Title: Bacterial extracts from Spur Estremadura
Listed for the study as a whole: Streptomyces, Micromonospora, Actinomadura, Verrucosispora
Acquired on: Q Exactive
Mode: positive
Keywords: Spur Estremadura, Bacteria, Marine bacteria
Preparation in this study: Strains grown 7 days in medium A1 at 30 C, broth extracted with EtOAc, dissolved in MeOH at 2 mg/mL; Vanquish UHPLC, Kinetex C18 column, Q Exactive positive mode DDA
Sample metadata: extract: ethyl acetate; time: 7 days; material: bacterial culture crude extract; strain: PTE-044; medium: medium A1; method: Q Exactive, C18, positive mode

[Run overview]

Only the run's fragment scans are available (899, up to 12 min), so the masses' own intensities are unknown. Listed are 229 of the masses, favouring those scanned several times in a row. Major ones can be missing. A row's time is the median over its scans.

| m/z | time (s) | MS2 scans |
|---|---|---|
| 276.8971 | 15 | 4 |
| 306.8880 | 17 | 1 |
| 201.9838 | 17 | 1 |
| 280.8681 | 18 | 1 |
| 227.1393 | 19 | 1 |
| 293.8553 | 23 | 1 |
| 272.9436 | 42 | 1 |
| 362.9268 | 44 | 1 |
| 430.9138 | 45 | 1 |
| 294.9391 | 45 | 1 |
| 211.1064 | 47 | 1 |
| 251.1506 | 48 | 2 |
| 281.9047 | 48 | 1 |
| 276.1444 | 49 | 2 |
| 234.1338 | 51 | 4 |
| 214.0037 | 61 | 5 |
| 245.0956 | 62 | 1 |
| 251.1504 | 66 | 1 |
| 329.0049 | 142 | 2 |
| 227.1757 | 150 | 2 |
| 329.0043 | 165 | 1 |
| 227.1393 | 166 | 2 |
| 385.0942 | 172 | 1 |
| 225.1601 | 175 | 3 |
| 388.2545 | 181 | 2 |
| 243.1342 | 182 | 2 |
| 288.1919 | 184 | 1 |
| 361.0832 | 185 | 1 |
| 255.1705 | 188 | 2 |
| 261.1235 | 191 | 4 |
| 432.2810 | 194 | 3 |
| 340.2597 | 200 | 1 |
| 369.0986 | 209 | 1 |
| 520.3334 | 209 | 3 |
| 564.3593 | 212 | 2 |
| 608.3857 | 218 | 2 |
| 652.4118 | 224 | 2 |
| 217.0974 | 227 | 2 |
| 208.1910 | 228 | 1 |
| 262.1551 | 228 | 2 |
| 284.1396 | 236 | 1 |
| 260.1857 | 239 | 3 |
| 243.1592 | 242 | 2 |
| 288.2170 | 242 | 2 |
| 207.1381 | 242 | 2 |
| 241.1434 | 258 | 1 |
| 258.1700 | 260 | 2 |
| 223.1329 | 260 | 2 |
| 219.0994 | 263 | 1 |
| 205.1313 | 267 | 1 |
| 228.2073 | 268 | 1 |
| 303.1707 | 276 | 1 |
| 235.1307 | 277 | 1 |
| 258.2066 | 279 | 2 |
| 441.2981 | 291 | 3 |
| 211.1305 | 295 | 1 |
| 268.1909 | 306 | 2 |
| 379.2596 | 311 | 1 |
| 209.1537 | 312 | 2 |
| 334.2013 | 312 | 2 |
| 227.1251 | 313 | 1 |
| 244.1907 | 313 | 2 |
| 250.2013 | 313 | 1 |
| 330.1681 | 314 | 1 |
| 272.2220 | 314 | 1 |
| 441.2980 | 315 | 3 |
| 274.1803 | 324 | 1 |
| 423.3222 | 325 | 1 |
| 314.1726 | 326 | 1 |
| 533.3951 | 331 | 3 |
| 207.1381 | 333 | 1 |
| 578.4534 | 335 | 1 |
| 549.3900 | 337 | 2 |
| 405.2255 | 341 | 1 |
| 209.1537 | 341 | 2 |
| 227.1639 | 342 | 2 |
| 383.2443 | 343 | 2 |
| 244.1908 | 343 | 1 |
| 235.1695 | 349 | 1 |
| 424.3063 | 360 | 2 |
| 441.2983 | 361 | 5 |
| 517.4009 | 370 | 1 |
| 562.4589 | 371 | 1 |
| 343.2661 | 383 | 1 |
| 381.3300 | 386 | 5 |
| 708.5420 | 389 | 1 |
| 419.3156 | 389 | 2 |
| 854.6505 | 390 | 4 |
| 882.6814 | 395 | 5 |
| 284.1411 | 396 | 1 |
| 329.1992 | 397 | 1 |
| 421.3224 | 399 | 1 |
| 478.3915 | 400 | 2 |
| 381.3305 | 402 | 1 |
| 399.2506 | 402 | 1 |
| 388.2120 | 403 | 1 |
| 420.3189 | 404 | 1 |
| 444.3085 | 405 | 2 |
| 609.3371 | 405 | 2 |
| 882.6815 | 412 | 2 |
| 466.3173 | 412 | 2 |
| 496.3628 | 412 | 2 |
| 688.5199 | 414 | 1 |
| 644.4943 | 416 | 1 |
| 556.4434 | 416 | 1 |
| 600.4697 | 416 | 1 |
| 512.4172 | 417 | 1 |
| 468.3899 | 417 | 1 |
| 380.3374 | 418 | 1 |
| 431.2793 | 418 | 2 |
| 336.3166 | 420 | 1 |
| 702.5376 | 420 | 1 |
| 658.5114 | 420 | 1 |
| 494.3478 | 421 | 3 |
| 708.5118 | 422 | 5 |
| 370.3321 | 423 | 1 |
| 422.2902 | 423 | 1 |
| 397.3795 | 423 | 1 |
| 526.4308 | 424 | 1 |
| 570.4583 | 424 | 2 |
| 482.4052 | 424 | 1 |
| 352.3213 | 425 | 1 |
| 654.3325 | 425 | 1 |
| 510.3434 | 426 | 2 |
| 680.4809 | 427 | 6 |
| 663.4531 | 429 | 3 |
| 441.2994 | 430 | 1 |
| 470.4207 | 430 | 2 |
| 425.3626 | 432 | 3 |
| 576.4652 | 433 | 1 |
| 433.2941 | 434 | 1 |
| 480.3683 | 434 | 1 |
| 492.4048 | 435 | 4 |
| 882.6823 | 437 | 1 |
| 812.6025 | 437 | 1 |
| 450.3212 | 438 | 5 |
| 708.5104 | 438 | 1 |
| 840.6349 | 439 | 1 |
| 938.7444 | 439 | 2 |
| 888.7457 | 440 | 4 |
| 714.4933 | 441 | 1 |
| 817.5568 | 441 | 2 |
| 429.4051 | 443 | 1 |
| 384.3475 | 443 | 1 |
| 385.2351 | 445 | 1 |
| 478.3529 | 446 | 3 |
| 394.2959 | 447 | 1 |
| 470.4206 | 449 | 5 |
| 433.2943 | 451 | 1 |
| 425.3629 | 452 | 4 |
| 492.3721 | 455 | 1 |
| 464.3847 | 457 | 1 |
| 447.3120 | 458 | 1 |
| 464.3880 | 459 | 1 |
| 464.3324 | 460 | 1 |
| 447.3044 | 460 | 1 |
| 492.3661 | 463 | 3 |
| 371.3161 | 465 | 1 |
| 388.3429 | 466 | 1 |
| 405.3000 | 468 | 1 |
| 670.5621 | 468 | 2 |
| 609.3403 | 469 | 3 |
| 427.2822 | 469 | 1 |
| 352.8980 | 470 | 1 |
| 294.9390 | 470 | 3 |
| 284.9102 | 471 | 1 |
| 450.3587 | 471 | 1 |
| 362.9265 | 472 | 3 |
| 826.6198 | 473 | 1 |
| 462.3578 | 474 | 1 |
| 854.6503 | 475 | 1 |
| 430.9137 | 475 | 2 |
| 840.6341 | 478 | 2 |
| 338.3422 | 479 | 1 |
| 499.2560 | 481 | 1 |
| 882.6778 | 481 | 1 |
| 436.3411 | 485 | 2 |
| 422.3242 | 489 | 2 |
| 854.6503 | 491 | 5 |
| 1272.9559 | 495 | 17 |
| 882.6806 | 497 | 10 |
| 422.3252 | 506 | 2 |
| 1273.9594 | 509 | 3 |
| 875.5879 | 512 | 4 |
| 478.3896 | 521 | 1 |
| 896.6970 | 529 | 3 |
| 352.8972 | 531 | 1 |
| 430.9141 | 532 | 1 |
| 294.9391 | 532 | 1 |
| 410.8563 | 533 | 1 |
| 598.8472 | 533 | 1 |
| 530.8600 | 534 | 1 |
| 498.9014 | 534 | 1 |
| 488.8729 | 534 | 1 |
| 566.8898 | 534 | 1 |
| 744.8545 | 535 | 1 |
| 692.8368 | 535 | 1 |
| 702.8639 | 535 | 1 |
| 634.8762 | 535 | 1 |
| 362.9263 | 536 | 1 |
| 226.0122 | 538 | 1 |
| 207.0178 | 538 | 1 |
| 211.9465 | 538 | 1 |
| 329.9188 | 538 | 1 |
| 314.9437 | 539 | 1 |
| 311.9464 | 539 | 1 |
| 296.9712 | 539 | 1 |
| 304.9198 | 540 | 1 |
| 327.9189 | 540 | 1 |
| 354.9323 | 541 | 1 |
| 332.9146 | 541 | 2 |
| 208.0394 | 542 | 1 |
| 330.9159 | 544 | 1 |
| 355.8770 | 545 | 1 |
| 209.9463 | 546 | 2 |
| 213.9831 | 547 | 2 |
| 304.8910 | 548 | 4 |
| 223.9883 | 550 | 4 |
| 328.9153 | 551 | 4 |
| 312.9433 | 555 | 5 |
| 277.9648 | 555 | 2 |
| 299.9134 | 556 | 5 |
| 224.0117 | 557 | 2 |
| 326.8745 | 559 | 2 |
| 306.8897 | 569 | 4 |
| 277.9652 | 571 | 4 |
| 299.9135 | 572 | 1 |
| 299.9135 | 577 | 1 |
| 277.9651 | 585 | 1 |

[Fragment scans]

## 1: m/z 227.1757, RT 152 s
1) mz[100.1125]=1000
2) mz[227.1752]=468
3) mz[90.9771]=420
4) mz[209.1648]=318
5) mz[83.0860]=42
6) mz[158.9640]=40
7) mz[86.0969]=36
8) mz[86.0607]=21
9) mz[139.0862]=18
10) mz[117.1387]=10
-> [M+H]+ of C12H22N2O2; best candidate, uncertain: 1,8-diazacyclotetradecane-2,7-dione, O=C1CCCCC(=O)NCCCCCCN1.
Possible structures for C12H22N2O2 [M+H]+ (probability): 1,8-diazacyclotetradecane-2,7-dione, O=C1CCCCC(=O)NCCCCCCN1 (65%); something else (35%)
Peaks: m/z 227.1752 precursor; m/z 209.1648 C12H21N2O+ loss of H2O; m/z 100.1125 C6H14N+; m/z 83.0860 C6H11+

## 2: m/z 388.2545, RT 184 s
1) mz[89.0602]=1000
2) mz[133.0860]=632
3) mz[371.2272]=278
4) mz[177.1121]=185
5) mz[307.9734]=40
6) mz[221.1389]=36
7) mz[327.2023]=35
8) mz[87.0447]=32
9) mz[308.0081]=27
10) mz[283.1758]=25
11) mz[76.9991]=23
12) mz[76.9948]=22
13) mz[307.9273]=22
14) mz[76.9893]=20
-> C16H34O9, seen as [M+NH4]+; assigned to Octaethylene glycol, OCCOCCOCCOCCOCCOCCOCCOCCO. Class: Organooxygen compounds.
Possible structures for C16H34O9 [M+NH4]+ (probability): Octaethylene glycol, OCCOCCOCCOCCOCCOCCOCCOCCO (90%); something else (10%)
Peaks: m/z 371.2272 C16H35O9+ loss of NH3; m/z 177.1121 C8H17O4+ from *CCOCCOCCOCCO; m/z 133.0860 C6H13O3+ from *CCOCCOCCO; m/z 89.0602 C4H9O2+ from *CCOCCO

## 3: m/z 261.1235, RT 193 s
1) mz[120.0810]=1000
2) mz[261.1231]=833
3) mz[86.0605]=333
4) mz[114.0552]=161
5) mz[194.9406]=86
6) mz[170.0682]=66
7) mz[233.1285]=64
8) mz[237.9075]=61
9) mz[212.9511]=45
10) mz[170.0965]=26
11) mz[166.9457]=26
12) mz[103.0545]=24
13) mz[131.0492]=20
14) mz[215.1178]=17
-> Formula C14H16N2O3, ion [M+H]+. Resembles cyclo(Phe-4-Hyp) (O=C1NC(Cc2ccccc2)C(=O)N2CC(O)CC12) but not peak for peak; possibly an isomer. Ambiguous: cyclo(-L-Phe-D-6-Hyp) (O=C1C(Cc2ccccc2)NC(=O)C2(O)CCCN12) fits too. Class: Organic acids and derivatives > Carboxylic acids and derivatives.
Peaks: m/z 261.1231 precursor; m/z 233.1285 C13H17N2O2+ loss of CO; m/z 215.1178 C13H15N2O+ loss of CH2O2; m/z 131.0492 C9H7O+; m/z 120.0810 C8H10N+; m/z 114.0552 C5H8NO2+; m/z 103.0545 C8H7+

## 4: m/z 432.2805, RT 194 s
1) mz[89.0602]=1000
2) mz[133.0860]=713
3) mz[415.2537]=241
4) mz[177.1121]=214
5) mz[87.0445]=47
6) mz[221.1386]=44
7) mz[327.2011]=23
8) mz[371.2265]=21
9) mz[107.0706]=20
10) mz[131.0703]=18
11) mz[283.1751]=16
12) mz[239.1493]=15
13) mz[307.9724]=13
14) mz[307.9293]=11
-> Likely Nonaethylene glycol, OCCOCCOCCOCCOCCOCCOCCOCCOCCO (C18H38O10, [M+NH4]+). Class: Organooxygen compounds.
Possible structures for C18H38O10 [M+NH4]+ (probability): Nonaethylene glycol, OCCOCCOCCOCCOCCOCCOCCOCCOCCO (88%); something else (12%)
Peaks: m/z 415.2537 C18H39O10+ loss of NH3; m/z 221.1386 C10H21O5+ from *CCOCCOCCOCCOCCO; m/z 177.1121 C8H17O4+ from *CCOCCOCCOCCO; m/z 133.0860 C6H13O3+ from *CCOCCOCCO; m/z 89.0602 C4H9O2+ from *CCOCCO; m/z 87.0445 C4H7O2+

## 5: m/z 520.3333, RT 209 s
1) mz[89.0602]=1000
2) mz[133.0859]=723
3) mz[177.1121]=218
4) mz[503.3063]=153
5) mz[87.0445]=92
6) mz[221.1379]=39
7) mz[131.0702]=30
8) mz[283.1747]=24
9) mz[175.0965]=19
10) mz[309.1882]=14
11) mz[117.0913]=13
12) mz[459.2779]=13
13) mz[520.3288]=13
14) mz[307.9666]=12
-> Putatively undecaethylene glycol (C22H46O12, [M+NH4]+): OCCOCCOCCOCCOCCOCCOCCOCCOCCOCCOCCO. Class: Organic oxygen compounds / Organooxygen compounds.
Peaks: m/z 520.3288 precursor; m/z 503.3063 C22H47O12+ loss of NH3; m/z 221.1379 C10H21O5+ from *CCOCCOCCOCCOCCO; m/z 177.1121 C8H17O4+ from *CCOCCOCCOCCO; m/z 175.0965 C8H15O4+; m/z 133.0859 C6H13O3+ from *CCOCCOCCO; m/z 131.0702 C6H11O3+; m/z 89.0602 C4H9O2+ from *CCOCCO; m/z 87.0445 C4H7O2+

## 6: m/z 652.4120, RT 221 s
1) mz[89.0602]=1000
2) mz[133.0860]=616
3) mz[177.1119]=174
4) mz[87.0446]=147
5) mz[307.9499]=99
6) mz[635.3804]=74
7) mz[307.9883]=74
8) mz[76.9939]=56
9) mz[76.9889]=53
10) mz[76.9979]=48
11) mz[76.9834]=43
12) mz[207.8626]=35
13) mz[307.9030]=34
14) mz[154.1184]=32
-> Likely HO-PEG14-OH, OCCOCCOCCOCCOCCOCCOCCOCCOCCOCCOCCOCCOCCOCCO (C28H58O15, [M+NH4]+). Class: Organooxygen compounds.
Possible structures for C28H58O15 [M+NH4]+ (probability): HO-PEG14-OH, OCCOCCOCCOCCOCCOCCOCCOCCOCCOCCOCCOCCOCCOCCO (83%); something else (17%)
Peaks: m/z 177.1119 C8H17O4+ from *CCOCCOCCOCCO; m/z 133.0860 C6H13O3+ from *CCOCCOCCO; m/z 89.0602 C4H9O2+ from *CCOCCO; m/z 87.0446 C4H7O2+

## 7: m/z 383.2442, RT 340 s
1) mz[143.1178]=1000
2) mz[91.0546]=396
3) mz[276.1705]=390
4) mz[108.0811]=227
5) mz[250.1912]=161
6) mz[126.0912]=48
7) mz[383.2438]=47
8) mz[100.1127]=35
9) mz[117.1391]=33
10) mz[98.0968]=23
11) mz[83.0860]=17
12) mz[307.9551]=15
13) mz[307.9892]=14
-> Likely 1-benzyl-3-[6-(benzylcarbamoylamino)hexyl]urea, O=C(NCCCCCCNC(=O)NCc1ccccc1)NCc1ccccc1 (C22H30N4O2, [M+H]+). Class: Benzene and substituted derivatives.
Possible structures for C22H30N4O2 [M+H]+ (probability): 1-benzyl-3-[6-(benzylcarbamoylamino)hexyl]urea, O=C(NCCCCCCNC(=O)NCc1ccccc1)NCc1ccccc1 (74%); something else (26%)
Peaks: m/z 383.2438 precursor; m/z 276.1705 C15H22N3O2+ from *C(=O)NCCCCCCNC(=O)NCc1ccccc1; m/z 250.1912 C14H24N3O+ from *NCCCCCCNC(=O)NCc1ccccc1; m/z 143.1178 C7H15N2O+; m/z 126.0912 C7H12NO+; m/z 108.0811 C7H10N+ from *NCc1ccccc1; m/z 91.0546 C7H7+ benzyl/tropylium

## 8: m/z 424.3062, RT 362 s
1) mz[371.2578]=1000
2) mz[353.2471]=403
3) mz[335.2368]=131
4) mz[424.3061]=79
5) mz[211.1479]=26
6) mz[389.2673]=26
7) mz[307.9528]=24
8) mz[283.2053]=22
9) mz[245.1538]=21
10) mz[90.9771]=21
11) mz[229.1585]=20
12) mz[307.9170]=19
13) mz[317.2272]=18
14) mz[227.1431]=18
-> [M+NH4]+ of C24H38O5; best candidate, uncertain: 3-Dehydrocholic acid, CC(CCC(=O)O)C1CCC2C3C(O)CC4CC(=O)CCC4(C)C3CC(O)C12C. Class: Steroids and steroid derivatives.
Possible structures for C24H38O5 [M+NH4]+ (probability): 3-Dehydrocholic acid, CC(CCC(=O)O)C1CCC2C3C(O)CC4CC(=O)CCC4(C)C3CC(O)C12C (53%); something else (47%)
Peaks: m/z 424.3061 precursor; m/z 371.2578 C24H35O3+ loss of 2 H2O + NH3; m/z 353.2471 C24H33O2+; m/z 335.2368 C24H31O+

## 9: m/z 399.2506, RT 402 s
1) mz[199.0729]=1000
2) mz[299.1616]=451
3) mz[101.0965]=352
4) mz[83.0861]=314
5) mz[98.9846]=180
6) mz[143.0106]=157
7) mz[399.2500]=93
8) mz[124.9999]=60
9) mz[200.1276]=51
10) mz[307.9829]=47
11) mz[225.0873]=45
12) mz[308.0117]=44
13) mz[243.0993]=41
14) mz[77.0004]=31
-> Putatively Tri(butoxyethyl)phosphate (C18H39O7P, [M+H]+): CCCCOCCOP(=O)(OCCOCCCC)OCCOCCCC. Compound class: Organic phosphoric acids and derivatives.
Peaks: m/z 399.2500 precursor; m/z 299.1616 C12H28O6P+ from *OP(=O)(OCCOCCCC)OCCOCCCC; m/z 243.0993 C8H20O6P+; m/z 199.0729 C6H16O5P+; m/z 143.0106 C2H8O5P+; m/z 124.9999 C2H6O4P+; m/z 101.0965 C6H13O+ from *CCOCCCC; m/z 98.9846 H4O4P+; m/z 83.0861 C6H11+

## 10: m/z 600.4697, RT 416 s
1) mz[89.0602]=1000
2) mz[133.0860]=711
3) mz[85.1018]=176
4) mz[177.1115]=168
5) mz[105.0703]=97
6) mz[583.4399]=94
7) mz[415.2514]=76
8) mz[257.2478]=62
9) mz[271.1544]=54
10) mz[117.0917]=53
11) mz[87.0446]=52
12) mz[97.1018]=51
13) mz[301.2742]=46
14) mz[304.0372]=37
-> [M+NH4]+ of C30H62O10; probably Polidocanol, CCCCCCCCCCCCOCCOCCOCCOCCOCCOCCOCCOCCOCCO or a near isomer. Class: Organooxygen compounds.
Peaks: m/z 583.4399 C30H63O10+ loss of NH3; m/z 301.2742 C18H37O3+; m/z 271.1544 C14H23O5+; m/z 257.2478 C16H33O2+; m/z 177.1115 C8H17O4+; m/z 133.0860 C6H13O3+; m/z 117.0917 C6H13O2+; m/z 105.0703 C8H9+; m/z 97.1018 C7H13+; m/z 89.0602 C4H9O2+; m/z 87.0446 C4H7O2+; m/z 85.1018 C6H13+

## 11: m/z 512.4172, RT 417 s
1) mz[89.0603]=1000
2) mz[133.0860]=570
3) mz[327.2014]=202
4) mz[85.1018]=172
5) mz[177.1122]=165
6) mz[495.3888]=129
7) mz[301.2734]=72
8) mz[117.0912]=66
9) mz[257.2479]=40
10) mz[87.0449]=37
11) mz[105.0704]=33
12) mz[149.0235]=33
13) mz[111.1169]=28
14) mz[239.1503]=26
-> [M+NH4]+ of C26H54O8; probably Dodecylheptaglycol, CCCCCCCCCCCCOCCOCCOCCOCCOCCOCCOCCO or a near isomer. Class: Organooxygen compounds.
Peaks: m/z 495.3888 C26H55O8+ loss of NH3; m/z 327.2014 C14H31O8+; m/z 257.2479 C16H33O2+; m/z 177.1122 C8H17O4+; m/z 133.0860 C6H13O3+; m/z 117.0912 C6H13O2+; m/z 89.0603 C4H9O2+; m/z 85.1018 C6H13+

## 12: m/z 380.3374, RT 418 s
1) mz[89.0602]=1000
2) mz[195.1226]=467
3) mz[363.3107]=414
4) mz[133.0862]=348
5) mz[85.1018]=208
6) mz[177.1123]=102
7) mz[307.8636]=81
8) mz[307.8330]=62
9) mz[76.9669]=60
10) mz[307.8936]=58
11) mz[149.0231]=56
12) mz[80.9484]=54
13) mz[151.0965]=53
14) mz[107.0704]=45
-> [M+NH4]+ of C20H42O5; probably 3,6,9,12-Tetraoxatetracosan-1-ol, CCCCCCCCCCCCOCCOCCOCCOCCO or a near isomer. Class: Organooxygen compounds.
Peaks: m/z 363.3107 C20H43O5+ loss of NH3; m/z 195.1226 C8H19O5+; m/z 151.0965 C6H15O4+; m/z 107.0704 C4H11O3+; m/z 85.1018 C6H13+

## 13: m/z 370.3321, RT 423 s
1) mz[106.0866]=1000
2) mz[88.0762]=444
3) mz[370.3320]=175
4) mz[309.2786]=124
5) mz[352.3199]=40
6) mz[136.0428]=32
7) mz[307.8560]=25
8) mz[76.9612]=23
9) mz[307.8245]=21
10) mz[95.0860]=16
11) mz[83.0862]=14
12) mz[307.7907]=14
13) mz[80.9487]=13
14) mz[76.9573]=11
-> Probably FA 18:1 amide of diethanolamine, C22H43NO3, as [M+H]+.
Peaks: m/z 370.3320 precursor; m/z 309.2786 C20H37O2+ loss of C2H7NO; m/z 106.0866 C4H12NO2+; m/z 88.0762 C4H10NO+

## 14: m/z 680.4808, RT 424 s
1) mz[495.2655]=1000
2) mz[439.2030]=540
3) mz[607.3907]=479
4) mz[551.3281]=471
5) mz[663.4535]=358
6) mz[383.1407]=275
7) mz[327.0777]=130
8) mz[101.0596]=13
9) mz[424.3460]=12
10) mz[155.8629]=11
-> Likely Tris(2,4-di-tert-butylphenyl)phosphate, CC(C)(C)c1ccc(OP(=O)(Oc2ccc(C(C)(C)C)cc2C(C)(C)C)Oc2ccc(C(C)(C)C)cc2C(C)(C)C)c(C(C)(C)C)c1 (C42H63O4P, [M+NH4]+). Class: Organic phosphoric acids and derivatives.
Possible structures for C42H63O4P [M+NH4]+ (probability): Tris(2,4-di-tert-butylphenyl)phosphate, CC(C)(C)c1ccc(OP(=O)(Oc2ccc(C(C)(C)C)cc2C(C)(C)C)Oc2ccc(C(C)(C)C)cc2C(C)(C)C)c(C(C)(C)C)c1 (76%); something else (24%)
Peaks: m/z 663.4535 C42H64O4P+ loss of NH3; m/z 607.3907 C38H56O4P+ loss of C4H11N; m/z 551.3281 C34H48O4P+; m/z 495.2655 C30H40O4P+; m/z 439.2030 C26H32O4P+; m/z 383.1407 C22H24O4P+; m/z 327.0777 C18H16O4P+

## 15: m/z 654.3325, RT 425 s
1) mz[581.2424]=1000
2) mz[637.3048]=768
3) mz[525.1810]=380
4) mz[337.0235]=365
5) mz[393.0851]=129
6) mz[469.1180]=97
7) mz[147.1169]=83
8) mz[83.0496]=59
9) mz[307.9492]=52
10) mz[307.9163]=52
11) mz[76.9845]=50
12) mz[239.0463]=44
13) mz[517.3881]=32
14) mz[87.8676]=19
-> [M+NH4]+ of C33H50O8P2; best candidate, uncertain: CC(C)(C)c1ccc(OP2(=O)OCC3(CO2)COP(=O)(Oc2ccc(C(C)(C)C)cc2C(C)(C)C)OC3)c(C(C)(C)C)c1. Class: Organic phosphoric acids and derivatives.
Possible structures for C33H50O8P2 [M+NH4]+ (probability): CC(C)(C)c1ccc(OP2(=O)OCC3(CO2)COP(=O)(Oc2ccc(C(C)(C)C)cc2C(C)(C)C)OC3)c(C(C)(C)C)c1 (66%); something else (34%)
Peaks: m/z 637.3048 C33H51O8P2+ loss of NH3; m/z 581.2424 C29H43O8P2+ loss of C4H11N; m/z 525.1810 C25H35O8P2+; m/z 469.1180 C21H27O8P2+; m/z 393.0851 C15H23O8P2+; m/z 337.0235 C11H15O8P2+; m/z 239.0463 C11H12O4P+; m/z 147.1169 C11H15+; m/z 83.0496 C5H7O+

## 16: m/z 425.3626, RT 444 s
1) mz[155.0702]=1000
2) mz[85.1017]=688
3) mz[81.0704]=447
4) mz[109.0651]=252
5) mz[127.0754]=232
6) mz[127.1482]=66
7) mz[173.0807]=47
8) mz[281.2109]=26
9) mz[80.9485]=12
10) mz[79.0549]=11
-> Likely DINCH, CC(C)CCCCCCOC(=O)C1CCCCC1C(=O)OCCCCCCC(C)C (C26H48O4, [M+H]+). Class: Fatty Acyls.
Possible structures for C26H48O4 [M+H]+ (probability): DINCH, CC(C)CCCCCCOC(=O)C1CCCCC1C(=O)OCCCCCCC(C)C (82%); dinonyl cyclohexane-1,2-dicarboxylate, CCCCCCCCCOC(=O)C1CCCCC1C(=O)OCCCCCCCCC (4%); something else (14%)
Peaks: m/z 173.0807 C8H13O4+; m/z 155.0702 C8H11O3+; m/z 127.1482 C9H19+ from *CCCCCCC(C)C; m/z 127.0754 C7H11O2+; m/z 109.0651 C7H9O+; m/z 85.1017 C6H13+ from *CCCC(C)C; m/z 81.0704 C6H9+

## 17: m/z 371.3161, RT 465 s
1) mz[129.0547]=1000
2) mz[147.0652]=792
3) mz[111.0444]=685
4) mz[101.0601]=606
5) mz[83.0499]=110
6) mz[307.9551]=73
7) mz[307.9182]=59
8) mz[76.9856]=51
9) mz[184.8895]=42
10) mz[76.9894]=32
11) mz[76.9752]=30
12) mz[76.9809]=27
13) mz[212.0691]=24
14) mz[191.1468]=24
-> Tentative: Di(2-ethylhexyl) adipate (C22H42O4, [M+H]+), C(C)C(CCCC)COC(=O)CCCCC(=O)OCC(CC)CCCC, or a close isomer. Belongs to Fatty Acyls.
Peaks: m/z 147.0652 C6H11O4+; m/z 129.0547 C6H9O3+; m/z 111.0444 C6H7O2+; m/z 101.0601 C5H9O2+; m/z 83.0499 C5H7O+

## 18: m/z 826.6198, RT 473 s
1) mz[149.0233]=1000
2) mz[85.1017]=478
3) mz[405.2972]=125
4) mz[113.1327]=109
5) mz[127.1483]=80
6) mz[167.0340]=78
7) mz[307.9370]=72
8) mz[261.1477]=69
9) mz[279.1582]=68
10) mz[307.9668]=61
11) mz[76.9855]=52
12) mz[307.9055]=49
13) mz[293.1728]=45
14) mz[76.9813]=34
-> Tentatively 2-O-(6-methylheptyl) 1-O-nonyl benzene-1,2-dicarboxylate, CCCCCCCCCOC(=O)c1ccccc1C(=O)OCCCCCC(C)C or a related isomer (C25H40O4, [2M+NH4]+). Class: Benzene and substituted derivatives. Another ion of the same compound would help confirm this.
Peaks: m/z 279.1582 C16H23O4+; m/z 261.1477 C16H21O3+; m/z 167.0340 C8H7O4+; m/z 149.0233 C8H5O3+; m/z 127.1483 C9H19+; m/z 113.1327 C8H17+; m/z 85.1017 C6H13+

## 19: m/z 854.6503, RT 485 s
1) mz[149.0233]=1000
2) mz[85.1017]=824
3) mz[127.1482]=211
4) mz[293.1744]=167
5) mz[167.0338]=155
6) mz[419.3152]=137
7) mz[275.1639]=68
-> Tentatively Diisononyl phthalate, CC(C)CCCCCCOC(=O)c1ccccc1C(=O)OCCCCCCC(C)C or a related isomer (C26H42O4, [2M+NH4]+). Class: Benzene and substituted derivatives. Another ion of the same compound would help confirm this.
Peaks: m/z 419.3152 C26H43O4+; m/z 293.1744 C17H25O4+; m/z 275.1639 C17H23O3+; m/z 167.0338 C8H7O4+; m/z 149.0233 C8H5O3+; m/z 127.1482 C9H19+; m/z 85.1017 C6H13+

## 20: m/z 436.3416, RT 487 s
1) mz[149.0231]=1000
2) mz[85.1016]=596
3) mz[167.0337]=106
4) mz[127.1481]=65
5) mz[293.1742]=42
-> [M+NH4]+ of C26H42O4; probably Diisononyl phthalate, CC(C)CCCCCCOC(=O)c1ccccc1C(=O)OCCCCCCC(C)C or a near isomer. Class: Benzene and substituted derivatives.
Peaks: m/z 293.1742 C17H25O4+; m/z 167.0337 C8H7O4+; m/z 149.0231 C8H5O3+; m/z 127.1481 C9H19+; m/z 85.1016 C6H13+

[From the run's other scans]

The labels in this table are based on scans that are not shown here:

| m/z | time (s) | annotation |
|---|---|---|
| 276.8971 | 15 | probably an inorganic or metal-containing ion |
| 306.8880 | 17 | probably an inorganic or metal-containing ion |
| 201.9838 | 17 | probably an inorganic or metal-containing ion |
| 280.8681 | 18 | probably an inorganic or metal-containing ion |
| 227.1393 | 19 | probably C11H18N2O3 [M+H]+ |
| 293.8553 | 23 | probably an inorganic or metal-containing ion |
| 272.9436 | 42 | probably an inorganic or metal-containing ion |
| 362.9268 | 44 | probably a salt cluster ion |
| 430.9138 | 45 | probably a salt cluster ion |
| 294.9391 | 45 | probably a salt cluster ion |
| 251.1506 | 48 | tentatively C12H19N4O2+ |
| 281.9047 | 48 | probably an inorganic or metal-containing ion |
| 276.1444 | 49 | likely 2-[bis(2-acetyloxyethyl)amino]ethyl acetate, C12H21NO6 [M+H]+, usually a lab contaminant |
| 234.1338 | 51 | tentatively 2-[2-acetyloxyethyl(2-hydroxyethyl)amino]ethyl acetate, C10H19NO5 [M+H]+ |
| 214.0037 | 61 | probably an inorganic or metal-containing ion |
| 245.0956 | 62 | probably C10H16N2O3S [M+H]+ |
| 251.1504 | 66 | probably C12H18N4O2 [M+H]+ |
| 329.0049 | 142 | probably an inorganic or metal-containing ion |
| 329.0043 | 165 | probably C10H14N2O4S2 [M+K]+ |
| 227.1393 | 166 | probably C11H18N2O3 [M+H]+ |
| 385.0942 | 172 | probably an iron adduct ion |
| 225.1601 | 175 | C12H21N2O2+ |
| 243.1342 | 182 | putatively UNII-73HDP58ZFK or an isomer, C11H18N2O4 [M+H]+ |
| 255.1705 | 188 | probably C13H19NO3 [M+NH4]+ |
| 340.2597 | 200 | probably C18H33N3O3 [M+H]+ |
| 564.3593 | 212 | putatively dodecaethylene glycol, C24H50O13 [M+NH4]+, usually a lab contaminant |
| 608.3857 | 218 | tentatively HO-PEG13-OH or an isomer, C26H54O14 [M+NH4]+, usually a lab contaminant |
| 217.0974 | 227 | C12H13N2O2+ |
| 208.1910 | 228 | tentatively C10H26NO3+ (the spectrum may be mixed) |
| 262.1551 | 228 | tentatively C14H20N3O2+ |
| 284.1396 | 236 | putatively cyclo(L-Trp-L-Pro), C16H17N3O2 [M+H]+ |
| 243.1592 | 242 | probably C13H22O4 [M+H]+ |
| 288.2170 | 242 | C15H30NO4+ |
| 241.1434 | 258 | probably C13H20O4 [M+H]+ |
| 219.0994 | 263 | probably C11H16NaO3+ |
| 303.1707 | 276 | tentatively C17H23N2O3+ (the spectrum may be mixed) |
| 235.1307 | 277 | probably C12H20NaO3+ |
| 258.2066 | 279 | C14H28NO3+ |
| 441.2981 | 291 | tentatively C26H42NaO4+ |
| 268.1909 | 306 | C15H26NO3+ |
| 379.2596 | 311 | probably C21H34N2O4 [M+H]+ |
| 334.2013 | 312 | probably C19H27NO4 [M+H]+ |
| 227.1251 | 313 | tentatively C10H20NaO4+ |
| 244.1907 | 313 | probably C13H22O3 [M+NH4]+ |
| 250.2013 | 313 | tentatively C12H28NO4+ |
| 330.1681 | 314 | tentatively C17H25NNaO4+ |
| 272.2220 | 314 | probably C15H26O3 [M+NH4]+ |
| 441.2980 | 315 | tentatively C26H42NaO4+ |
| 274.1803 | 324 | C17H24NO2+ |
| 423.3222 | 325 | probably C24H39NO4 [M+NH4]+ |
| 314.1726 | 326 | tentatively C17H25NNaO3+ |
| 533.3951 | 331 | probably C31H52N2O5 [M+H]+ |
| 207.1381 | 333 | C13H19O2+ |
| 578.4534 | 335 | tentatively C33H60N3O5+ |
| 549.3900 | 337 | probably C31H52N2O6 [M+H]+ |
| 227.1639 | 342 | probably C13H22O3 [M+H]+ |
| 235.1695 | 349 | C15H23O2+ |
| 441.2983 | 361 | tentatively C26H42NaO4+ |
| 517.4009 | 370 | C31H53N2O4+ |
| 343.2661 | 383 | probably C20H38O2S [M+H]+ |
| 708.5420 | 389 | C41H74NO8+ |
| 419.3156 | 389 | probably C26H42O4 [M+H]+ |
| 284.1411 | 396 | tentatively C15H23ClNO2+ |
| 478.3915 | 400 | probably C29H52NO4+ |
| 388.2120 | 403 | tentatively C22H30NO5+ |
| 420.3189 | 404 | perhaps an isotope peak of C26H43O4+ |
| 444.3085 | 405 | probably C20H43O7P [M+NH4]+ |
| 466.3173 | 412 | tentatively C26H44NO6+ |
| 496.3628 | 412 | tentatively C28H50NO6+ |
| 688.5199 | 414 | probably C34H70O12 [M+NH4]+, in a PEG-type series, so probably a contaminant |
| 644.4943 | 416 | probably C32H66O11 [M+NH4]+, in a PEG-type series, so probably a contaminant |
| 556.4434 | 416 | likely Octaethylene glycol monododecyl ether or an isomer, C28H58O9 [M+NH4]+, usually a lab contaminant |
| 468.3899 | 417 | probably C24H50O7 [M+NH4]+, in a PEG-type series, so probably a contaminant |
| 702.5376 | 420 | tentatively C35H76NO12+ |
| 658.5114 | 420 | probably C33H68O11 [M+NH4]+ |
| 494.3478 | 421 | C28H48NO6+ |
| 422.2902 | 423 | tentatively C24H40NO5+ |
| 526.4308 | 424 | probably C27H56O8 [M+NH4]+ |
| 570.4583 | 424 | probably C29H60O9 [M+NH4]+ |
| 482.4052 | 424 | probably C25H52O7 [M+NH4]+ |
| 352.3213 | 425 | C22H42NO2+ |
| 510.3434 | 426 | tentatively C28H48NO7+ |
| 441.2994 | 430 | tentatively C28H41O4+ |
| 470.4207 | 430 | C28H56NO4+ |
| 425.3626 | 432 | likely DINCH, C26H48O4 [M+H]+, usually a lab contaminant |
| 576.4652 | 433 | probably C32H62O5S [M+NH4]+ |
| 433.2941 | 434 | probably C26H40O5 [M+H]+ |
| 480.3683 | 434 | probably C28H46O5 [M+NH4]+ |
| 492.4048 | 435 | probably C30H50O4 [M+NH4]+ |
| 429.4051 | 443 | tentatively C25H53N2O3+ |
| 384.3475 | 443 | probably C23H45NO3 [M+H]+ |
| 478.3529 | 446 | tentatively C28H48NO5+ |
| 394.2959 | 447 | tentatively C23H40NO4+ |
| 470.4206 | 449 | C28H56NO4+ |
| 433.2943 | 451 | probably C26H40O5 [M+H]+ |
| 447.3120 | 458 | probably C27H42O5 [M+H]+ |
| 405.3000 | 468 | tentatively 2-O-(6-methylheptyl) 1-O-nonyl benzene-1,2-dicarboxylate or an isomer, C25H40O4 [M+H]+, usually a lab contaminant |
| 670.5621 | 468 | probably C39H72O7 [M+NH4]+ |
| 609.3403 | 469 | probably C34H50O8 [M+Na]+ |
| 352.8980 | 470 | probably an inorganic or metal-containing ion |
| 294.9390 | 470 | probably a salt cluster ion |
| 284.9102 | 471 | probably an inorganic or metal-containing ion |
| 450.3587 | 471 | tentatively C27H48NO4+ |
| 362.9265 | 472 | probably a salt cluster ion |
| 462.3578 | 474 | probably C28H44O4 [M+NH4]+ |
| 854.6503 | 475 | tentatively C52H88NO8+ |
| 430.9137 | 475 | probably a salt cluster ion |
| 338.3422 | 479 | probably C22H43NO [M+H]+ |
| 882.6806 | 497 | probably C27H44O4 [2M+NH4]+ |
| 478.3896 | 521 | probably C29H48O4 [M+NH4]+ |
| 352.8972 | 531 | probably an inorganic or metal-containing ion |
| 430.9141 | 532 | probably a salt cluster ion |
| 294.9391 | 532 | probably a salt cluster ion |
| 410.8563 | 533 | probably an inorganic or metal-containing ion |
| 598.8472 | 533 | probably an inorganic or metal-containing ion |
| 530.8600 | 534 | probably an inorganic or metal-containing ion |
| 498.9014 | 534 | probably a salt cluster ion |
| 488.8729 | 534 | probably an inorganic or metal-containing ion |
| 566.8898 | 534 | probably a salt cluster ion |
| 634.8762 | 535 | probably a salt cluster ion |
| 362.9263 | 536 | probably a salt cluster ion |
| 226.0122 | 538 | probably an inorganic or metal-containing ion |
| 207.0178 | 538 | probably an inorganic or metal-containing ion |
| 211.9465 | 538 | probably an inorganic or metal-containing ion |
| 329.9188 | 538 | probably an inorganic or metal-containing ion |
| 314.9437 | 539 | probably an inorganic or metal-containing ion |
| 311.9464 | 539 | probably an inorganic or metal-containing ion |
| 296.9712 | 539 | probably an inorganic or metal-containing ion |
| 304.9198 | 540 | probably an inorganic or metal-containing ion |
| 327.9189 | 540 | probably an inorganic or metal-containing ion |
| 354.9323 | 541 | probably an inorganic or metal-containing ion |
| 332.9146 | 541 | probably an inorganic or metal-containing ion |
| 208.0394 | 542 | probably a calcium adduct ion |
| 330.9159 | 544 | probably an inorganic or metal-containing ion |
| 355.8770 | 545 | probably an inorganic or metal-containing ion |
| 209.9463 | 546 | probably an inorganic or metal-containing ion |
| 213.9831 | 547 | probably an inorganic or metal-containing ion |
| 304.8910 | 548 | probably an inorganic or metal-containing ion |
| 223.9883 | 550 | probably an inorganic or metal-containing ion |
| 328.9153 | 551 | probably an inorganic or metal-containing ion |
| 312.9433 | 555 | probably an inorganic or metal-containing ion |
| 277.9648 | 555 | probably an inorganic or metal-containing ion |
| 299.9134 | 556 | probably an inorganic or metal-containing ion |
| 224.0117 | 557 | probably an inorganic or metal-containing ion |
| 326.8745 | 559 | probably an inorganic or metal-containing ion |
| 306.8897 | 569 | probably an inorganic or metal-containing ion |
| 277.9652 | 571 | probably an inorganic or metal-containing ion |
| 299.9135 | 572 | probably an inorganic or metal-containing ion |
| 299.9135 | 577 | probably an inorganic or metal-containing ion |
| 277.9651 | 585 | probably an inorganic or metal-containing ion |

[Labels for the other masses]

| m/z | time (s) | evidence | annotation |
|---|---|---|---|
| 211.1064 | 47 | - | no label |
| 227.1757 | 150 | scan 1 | tentatively 1,8-diazacyclotetradecane-2,7-dione, C12H22N2O2 [M+H]+, usually a lab contaminant |
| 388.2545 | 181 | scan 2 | Octaethylene glycol, C16H34O9 [M+NH4]+, usually a lab contaminant |
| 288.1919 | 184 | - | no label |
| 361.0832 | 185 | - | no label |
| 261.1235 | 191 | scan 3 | tentatively cyclo(Phe-4-Hyp) or an isomer, C14H16N2O3 [M+H]+ |
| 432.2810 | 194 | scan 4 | likely Nonaethylene glycol, C18H38O10 [M+NH4]+, usually a lab contaminant |
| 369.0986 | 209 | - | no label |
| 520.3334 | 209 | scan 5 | putatively undecaethylene glycol, C22H46O12 [M+NH4]+, usually a lab contaminant |
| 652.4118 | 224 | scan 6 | likely HO-PEG14-OH, C28H58O15 [M+NH4]+, usually a lab contaminant |
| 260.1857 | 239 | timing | probably [M+NH4]+ of the molecule that gives 243.1592 (C13H22O4) |
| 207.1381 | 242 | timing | probably [M+H-2H2O]+ of the molecule that gives 243.1592 (C13H22O4) |
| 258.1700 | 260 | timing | probably [M+NH4]+ of the molecule that gives 241.1434 (C13H20O4) |
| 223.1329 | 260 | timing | probably [M+H-H2O]+ of the molecule that gives 241.1434 (C13H20O4) |
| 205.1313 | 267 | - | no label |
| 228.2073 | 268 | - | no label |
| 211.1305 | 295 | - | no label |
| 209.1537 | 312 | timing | probably [M+H-H2O]+ of the molecule that gives 244.1907 (C13H22O3) |
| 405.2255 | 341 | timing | probably [M+Na]+ of the molecule that gives 383.2443 (C22H30N4O2), usually a lab contaminant |
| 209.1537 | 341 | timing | probably [M+H-H2O]+ of the molecule that gives 227.1639 (C13H22O3) |
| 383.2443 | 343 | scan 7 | likely 1-benzyl-3-[6-(benzylcarbamoylamino)hexyl]urea, C22H30N4O2 [M+H]+, usually a lab contaminant |
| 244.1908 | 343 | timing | probably [M+NH4]+ of the molecule that gives 227.1639 (C13H22O3) |
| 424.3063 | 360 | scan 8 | tentatively 3-Dehydrocholic acid, C24H38O5 [M+NH4]+ |
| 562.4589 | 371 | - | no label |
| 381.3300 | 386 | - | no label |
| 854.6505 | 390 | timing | probably [2M+NH4]+ of the molecule that gives 419.3156 (C26H42O4) |
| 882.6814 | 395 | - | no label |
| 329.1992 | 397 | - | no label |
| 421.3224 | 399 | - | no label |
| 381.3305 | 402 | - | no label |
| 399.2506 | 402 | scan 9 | putatively Tri(butoxyethyl)phosphate, C18H39O7P [M+H]+, usually a lab contaminant |
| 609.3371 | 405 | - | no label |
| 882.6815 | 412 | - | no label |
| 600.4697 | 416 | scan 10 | likely Polidocanol or an isomer, C30H62O10 [M+NH4]+, usually a lab contaminant |
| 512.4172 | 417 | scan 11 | likely Dodecylheptaglycol or an isomer, C26H54O8 [M+NH4]+, usually a lab contaminant |
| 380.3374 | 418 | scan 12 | likely 3,6,9,12-Tetraoxatetracosan-1-ol or an isomer, C20H42O5 [M+NH4]+, usually a lab contaminant |
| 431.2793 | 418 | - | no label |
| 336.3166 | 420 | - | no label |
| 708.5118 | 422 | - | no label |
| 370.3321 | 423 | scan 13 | likely FA 18:1 amide of diethanolamine, C22H43NO3 [M+H]+, usually a lab contaminant |
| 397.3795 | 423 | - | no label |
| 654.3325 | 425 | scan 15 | tentatively CC(C)(C)c1ccc(OP2(=O)OCC3(CO2)COP(=O)(Oc2ccc(C(C)(C)C)cc2C(C)(C)C)OC3)c(C(C)(C)C)c1, C33H50O8P2 [M+NH4]+, usually a lab contaminant |
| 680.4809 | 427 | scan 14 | likely Tris(2,4-di-tert-butylphenyl)phosphate, C42H63O4P [M+NH4]+, usually a lab contaminant |
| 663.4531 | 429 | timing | probably [M+H]+ of the molecule that gives 680.4809 (likely Tris(2,4-di-tert-butylphenyl)phosphate), usually a lab contaminant |
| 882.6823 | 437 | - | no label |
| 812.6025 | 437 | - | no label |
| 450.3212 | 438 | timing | probably [M+NH4]+ of the molecule that gives 433.2941 (C26H40O5) |
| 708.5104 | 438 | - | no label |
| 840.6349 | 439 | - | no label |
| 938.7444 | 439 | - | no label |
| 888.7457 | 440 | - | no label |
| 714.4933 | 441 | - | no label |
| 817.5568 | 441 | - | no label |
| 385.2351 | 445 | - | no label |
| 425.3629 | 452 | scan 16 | likely DINCH, C26H48O4 [M+H]+, usually a lab contaminant |
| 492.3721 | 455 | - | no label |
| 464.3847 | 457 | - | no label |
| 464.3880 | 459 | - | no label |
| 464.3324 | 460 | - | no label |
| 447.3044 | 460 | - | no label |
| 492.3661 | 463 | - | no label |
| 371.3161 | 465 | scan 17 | tentatively Di(2-ethylhexyl) adipate or an isomer, C22H42O4 [M+H]+, usually a lab contaminant |
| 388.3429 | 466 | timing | probably [M+NH4]+ of the molecule that gives 371.3161 (tentatively Di(2-ethylhexyl) adipate or an isomer), usually a lab contaminant |
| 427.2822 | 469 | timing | probably [M+Na]+ of the molecule that gives 405.3000 (C25H40O4), usually a lab contaminant |
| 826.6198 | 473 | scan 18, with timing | probably [2M+NH4]+ of the molecule that gives 405.3000 (C25H40O4), usually a lab contaminant |
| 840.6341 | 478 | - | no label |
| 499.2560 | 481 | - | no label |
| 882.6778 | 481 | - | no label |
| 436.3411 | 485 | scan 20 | likely Diisononyl phthalate or an isomer, C26H42O4 [M+NH4]+, usually a lab contaminant |
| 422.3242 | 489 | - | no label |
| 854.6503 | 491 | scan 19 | tentatively Diisononyl phthalate or an isomer, C26H42O4 [2M+NH4]+, usually a lab contaminant |
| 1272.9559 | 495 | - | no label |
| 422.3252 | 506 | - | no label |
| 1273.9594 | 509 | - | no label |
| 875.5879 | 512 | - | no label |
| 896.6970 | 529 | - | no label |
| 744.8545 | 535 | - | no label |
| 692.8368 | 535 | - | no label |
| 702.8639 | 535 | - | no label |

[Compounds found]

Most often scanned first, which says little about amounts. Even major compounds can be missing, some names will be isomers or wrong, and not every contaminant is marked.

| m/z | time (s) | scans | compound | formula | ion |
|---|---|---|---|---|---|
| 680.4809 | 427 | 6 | likely Tris(2,4-di-tert-butylphenyl)phosphate, usually a lab contaminant | C42H63O4P | [M+NH4]+ |
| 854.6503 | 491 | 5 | tentatively Diisononyl phthalate or an isomer, usually a lab contaminant | C26H42O4 | [2M+NH4]+ |
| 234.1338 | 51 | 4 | tentatively 2-[2-acetyloxyethyl(2-hydroxyethyl)amino]ethyl acetate | C10H19NO5 | [M+H]+ |
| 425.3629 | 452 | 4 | likely DINCH, usually a lab contaminant | C26H48O4 | [M+H]+ |
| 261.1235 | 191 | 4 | tentatively cyclo(Phe-4-Hyp) or an isomer | C14H16N2O3 | [M+H]+ |
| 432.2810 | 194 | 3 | likely Nonaethylene glycol, usually a lab contaminant | C18H38O10 | [M+NH4]+ |
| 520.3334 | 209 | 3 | putatively undecaethylene glycol, usually a lab contaminant | C22H46O12 | [M+NH4]+ |
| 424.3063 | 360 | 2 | tentatively 3-Dehydrocholic acid | C24H38O5 | [M+NH4]+ |
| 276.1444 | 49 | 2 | likely 2-[bis(2-acetyloxyethyl)amino]ethyl acetate, usually a lab contaminant | C12H21NO6 | [M+H]+ |
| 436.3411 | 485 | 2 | likely Diisononyl phthalate or an isomer, usually a lab contaminant | C26H42O4 | [M+NH4]+ |
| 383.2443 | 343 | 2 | likely 1-benzyl-3-[6-(benzylcarbamoylamino)hexyl]urea, usually a lab contaminant | C22H30N4O2 | [M+H]+ |
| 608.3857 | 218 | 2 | tentatively HO-PEG13-OH or an isomer, usually a lab contaminant | C26H54O14 | [M+NH4]+ |
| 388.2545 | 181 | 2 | Octaethylene glycol, usually a lab contaminant | C16H34O9 | [M+NH4]+ |
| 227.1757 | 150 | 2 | tentatively 1,8-diazacyclotetradecane-2,7-dione, usually a lab contaminant | C12H22N2O2 | [M+H]+ |
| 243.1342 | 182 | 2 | putatively UNII-73HDP58ZFK or an isomer | C11H18N2O4 | [M+H]+ |
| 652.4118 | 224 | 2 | likely HO-PEG14-OH, usually a lab contaminant | C28H58O15 | [M+NH4]+ |
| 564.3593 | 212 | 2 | putatively dodecaethylene glycol, usually a lab contaminant | C24H50O13 | [M+NH4]+ |
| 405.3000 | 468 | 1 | tentatively 2-O-(6-methylheptyl) 1-O-nonyl benzene-1,2-dicarboxylate or an isomer, usually a lab contaminant | C25H40O4 | [M+H]+ |
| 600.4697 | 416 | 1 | likely Polidocanol or an isomer, usually a lab contaminant | C30H62O10 | [M+NH4]+ |
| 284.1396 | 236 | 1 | putatively cyclo(L-Trp-L-Pro) | C16H17N3O2 | [M+H]+ |
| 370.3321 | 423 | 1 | likely FA 18:1 amide of diethanolamine, usually a lab contaminant | C22H43NO3 | [M+H]+ |
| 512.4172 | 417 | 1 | likely Dodecylheptaglycol or an isomer, usually a lab contaminant | C26H54O8 | [M+NH4]+ |
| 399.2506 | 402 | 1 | putatively Tri(butoxyethyl)phosphate, usually a lab contaminant | C18H39O7P | [M+H]+ |
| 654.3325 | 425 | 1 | tentatively CC(C)(C)c1ccc(OP2(=O)OCC3(CO2)COP(=O)(Oc2ccc(C(C)(C)C)cc2C(C)(C)C)OC3)c(C(C)(C)C)c1, usually a lab contaminant | C33H50O8P2 | [M+NH4]+ |
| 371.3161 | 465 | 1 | tentatively Di(2-ethylhexyl) adipate or an isomer, usually a lab contaminant | C22H42O4 | [M+H]+ |
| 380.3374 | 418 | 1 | likely 3,6,9,12-Tetraoxatetracosan-1-ol or an isomer, usually a lab contaminant | C20H42O5 | [M+NH4]+ |
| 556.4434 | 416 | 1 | likely Octaethylene glycol monododecyl ether or an isomer, usually a lab contaminant | C28H58O9 | [M+NH4]+ |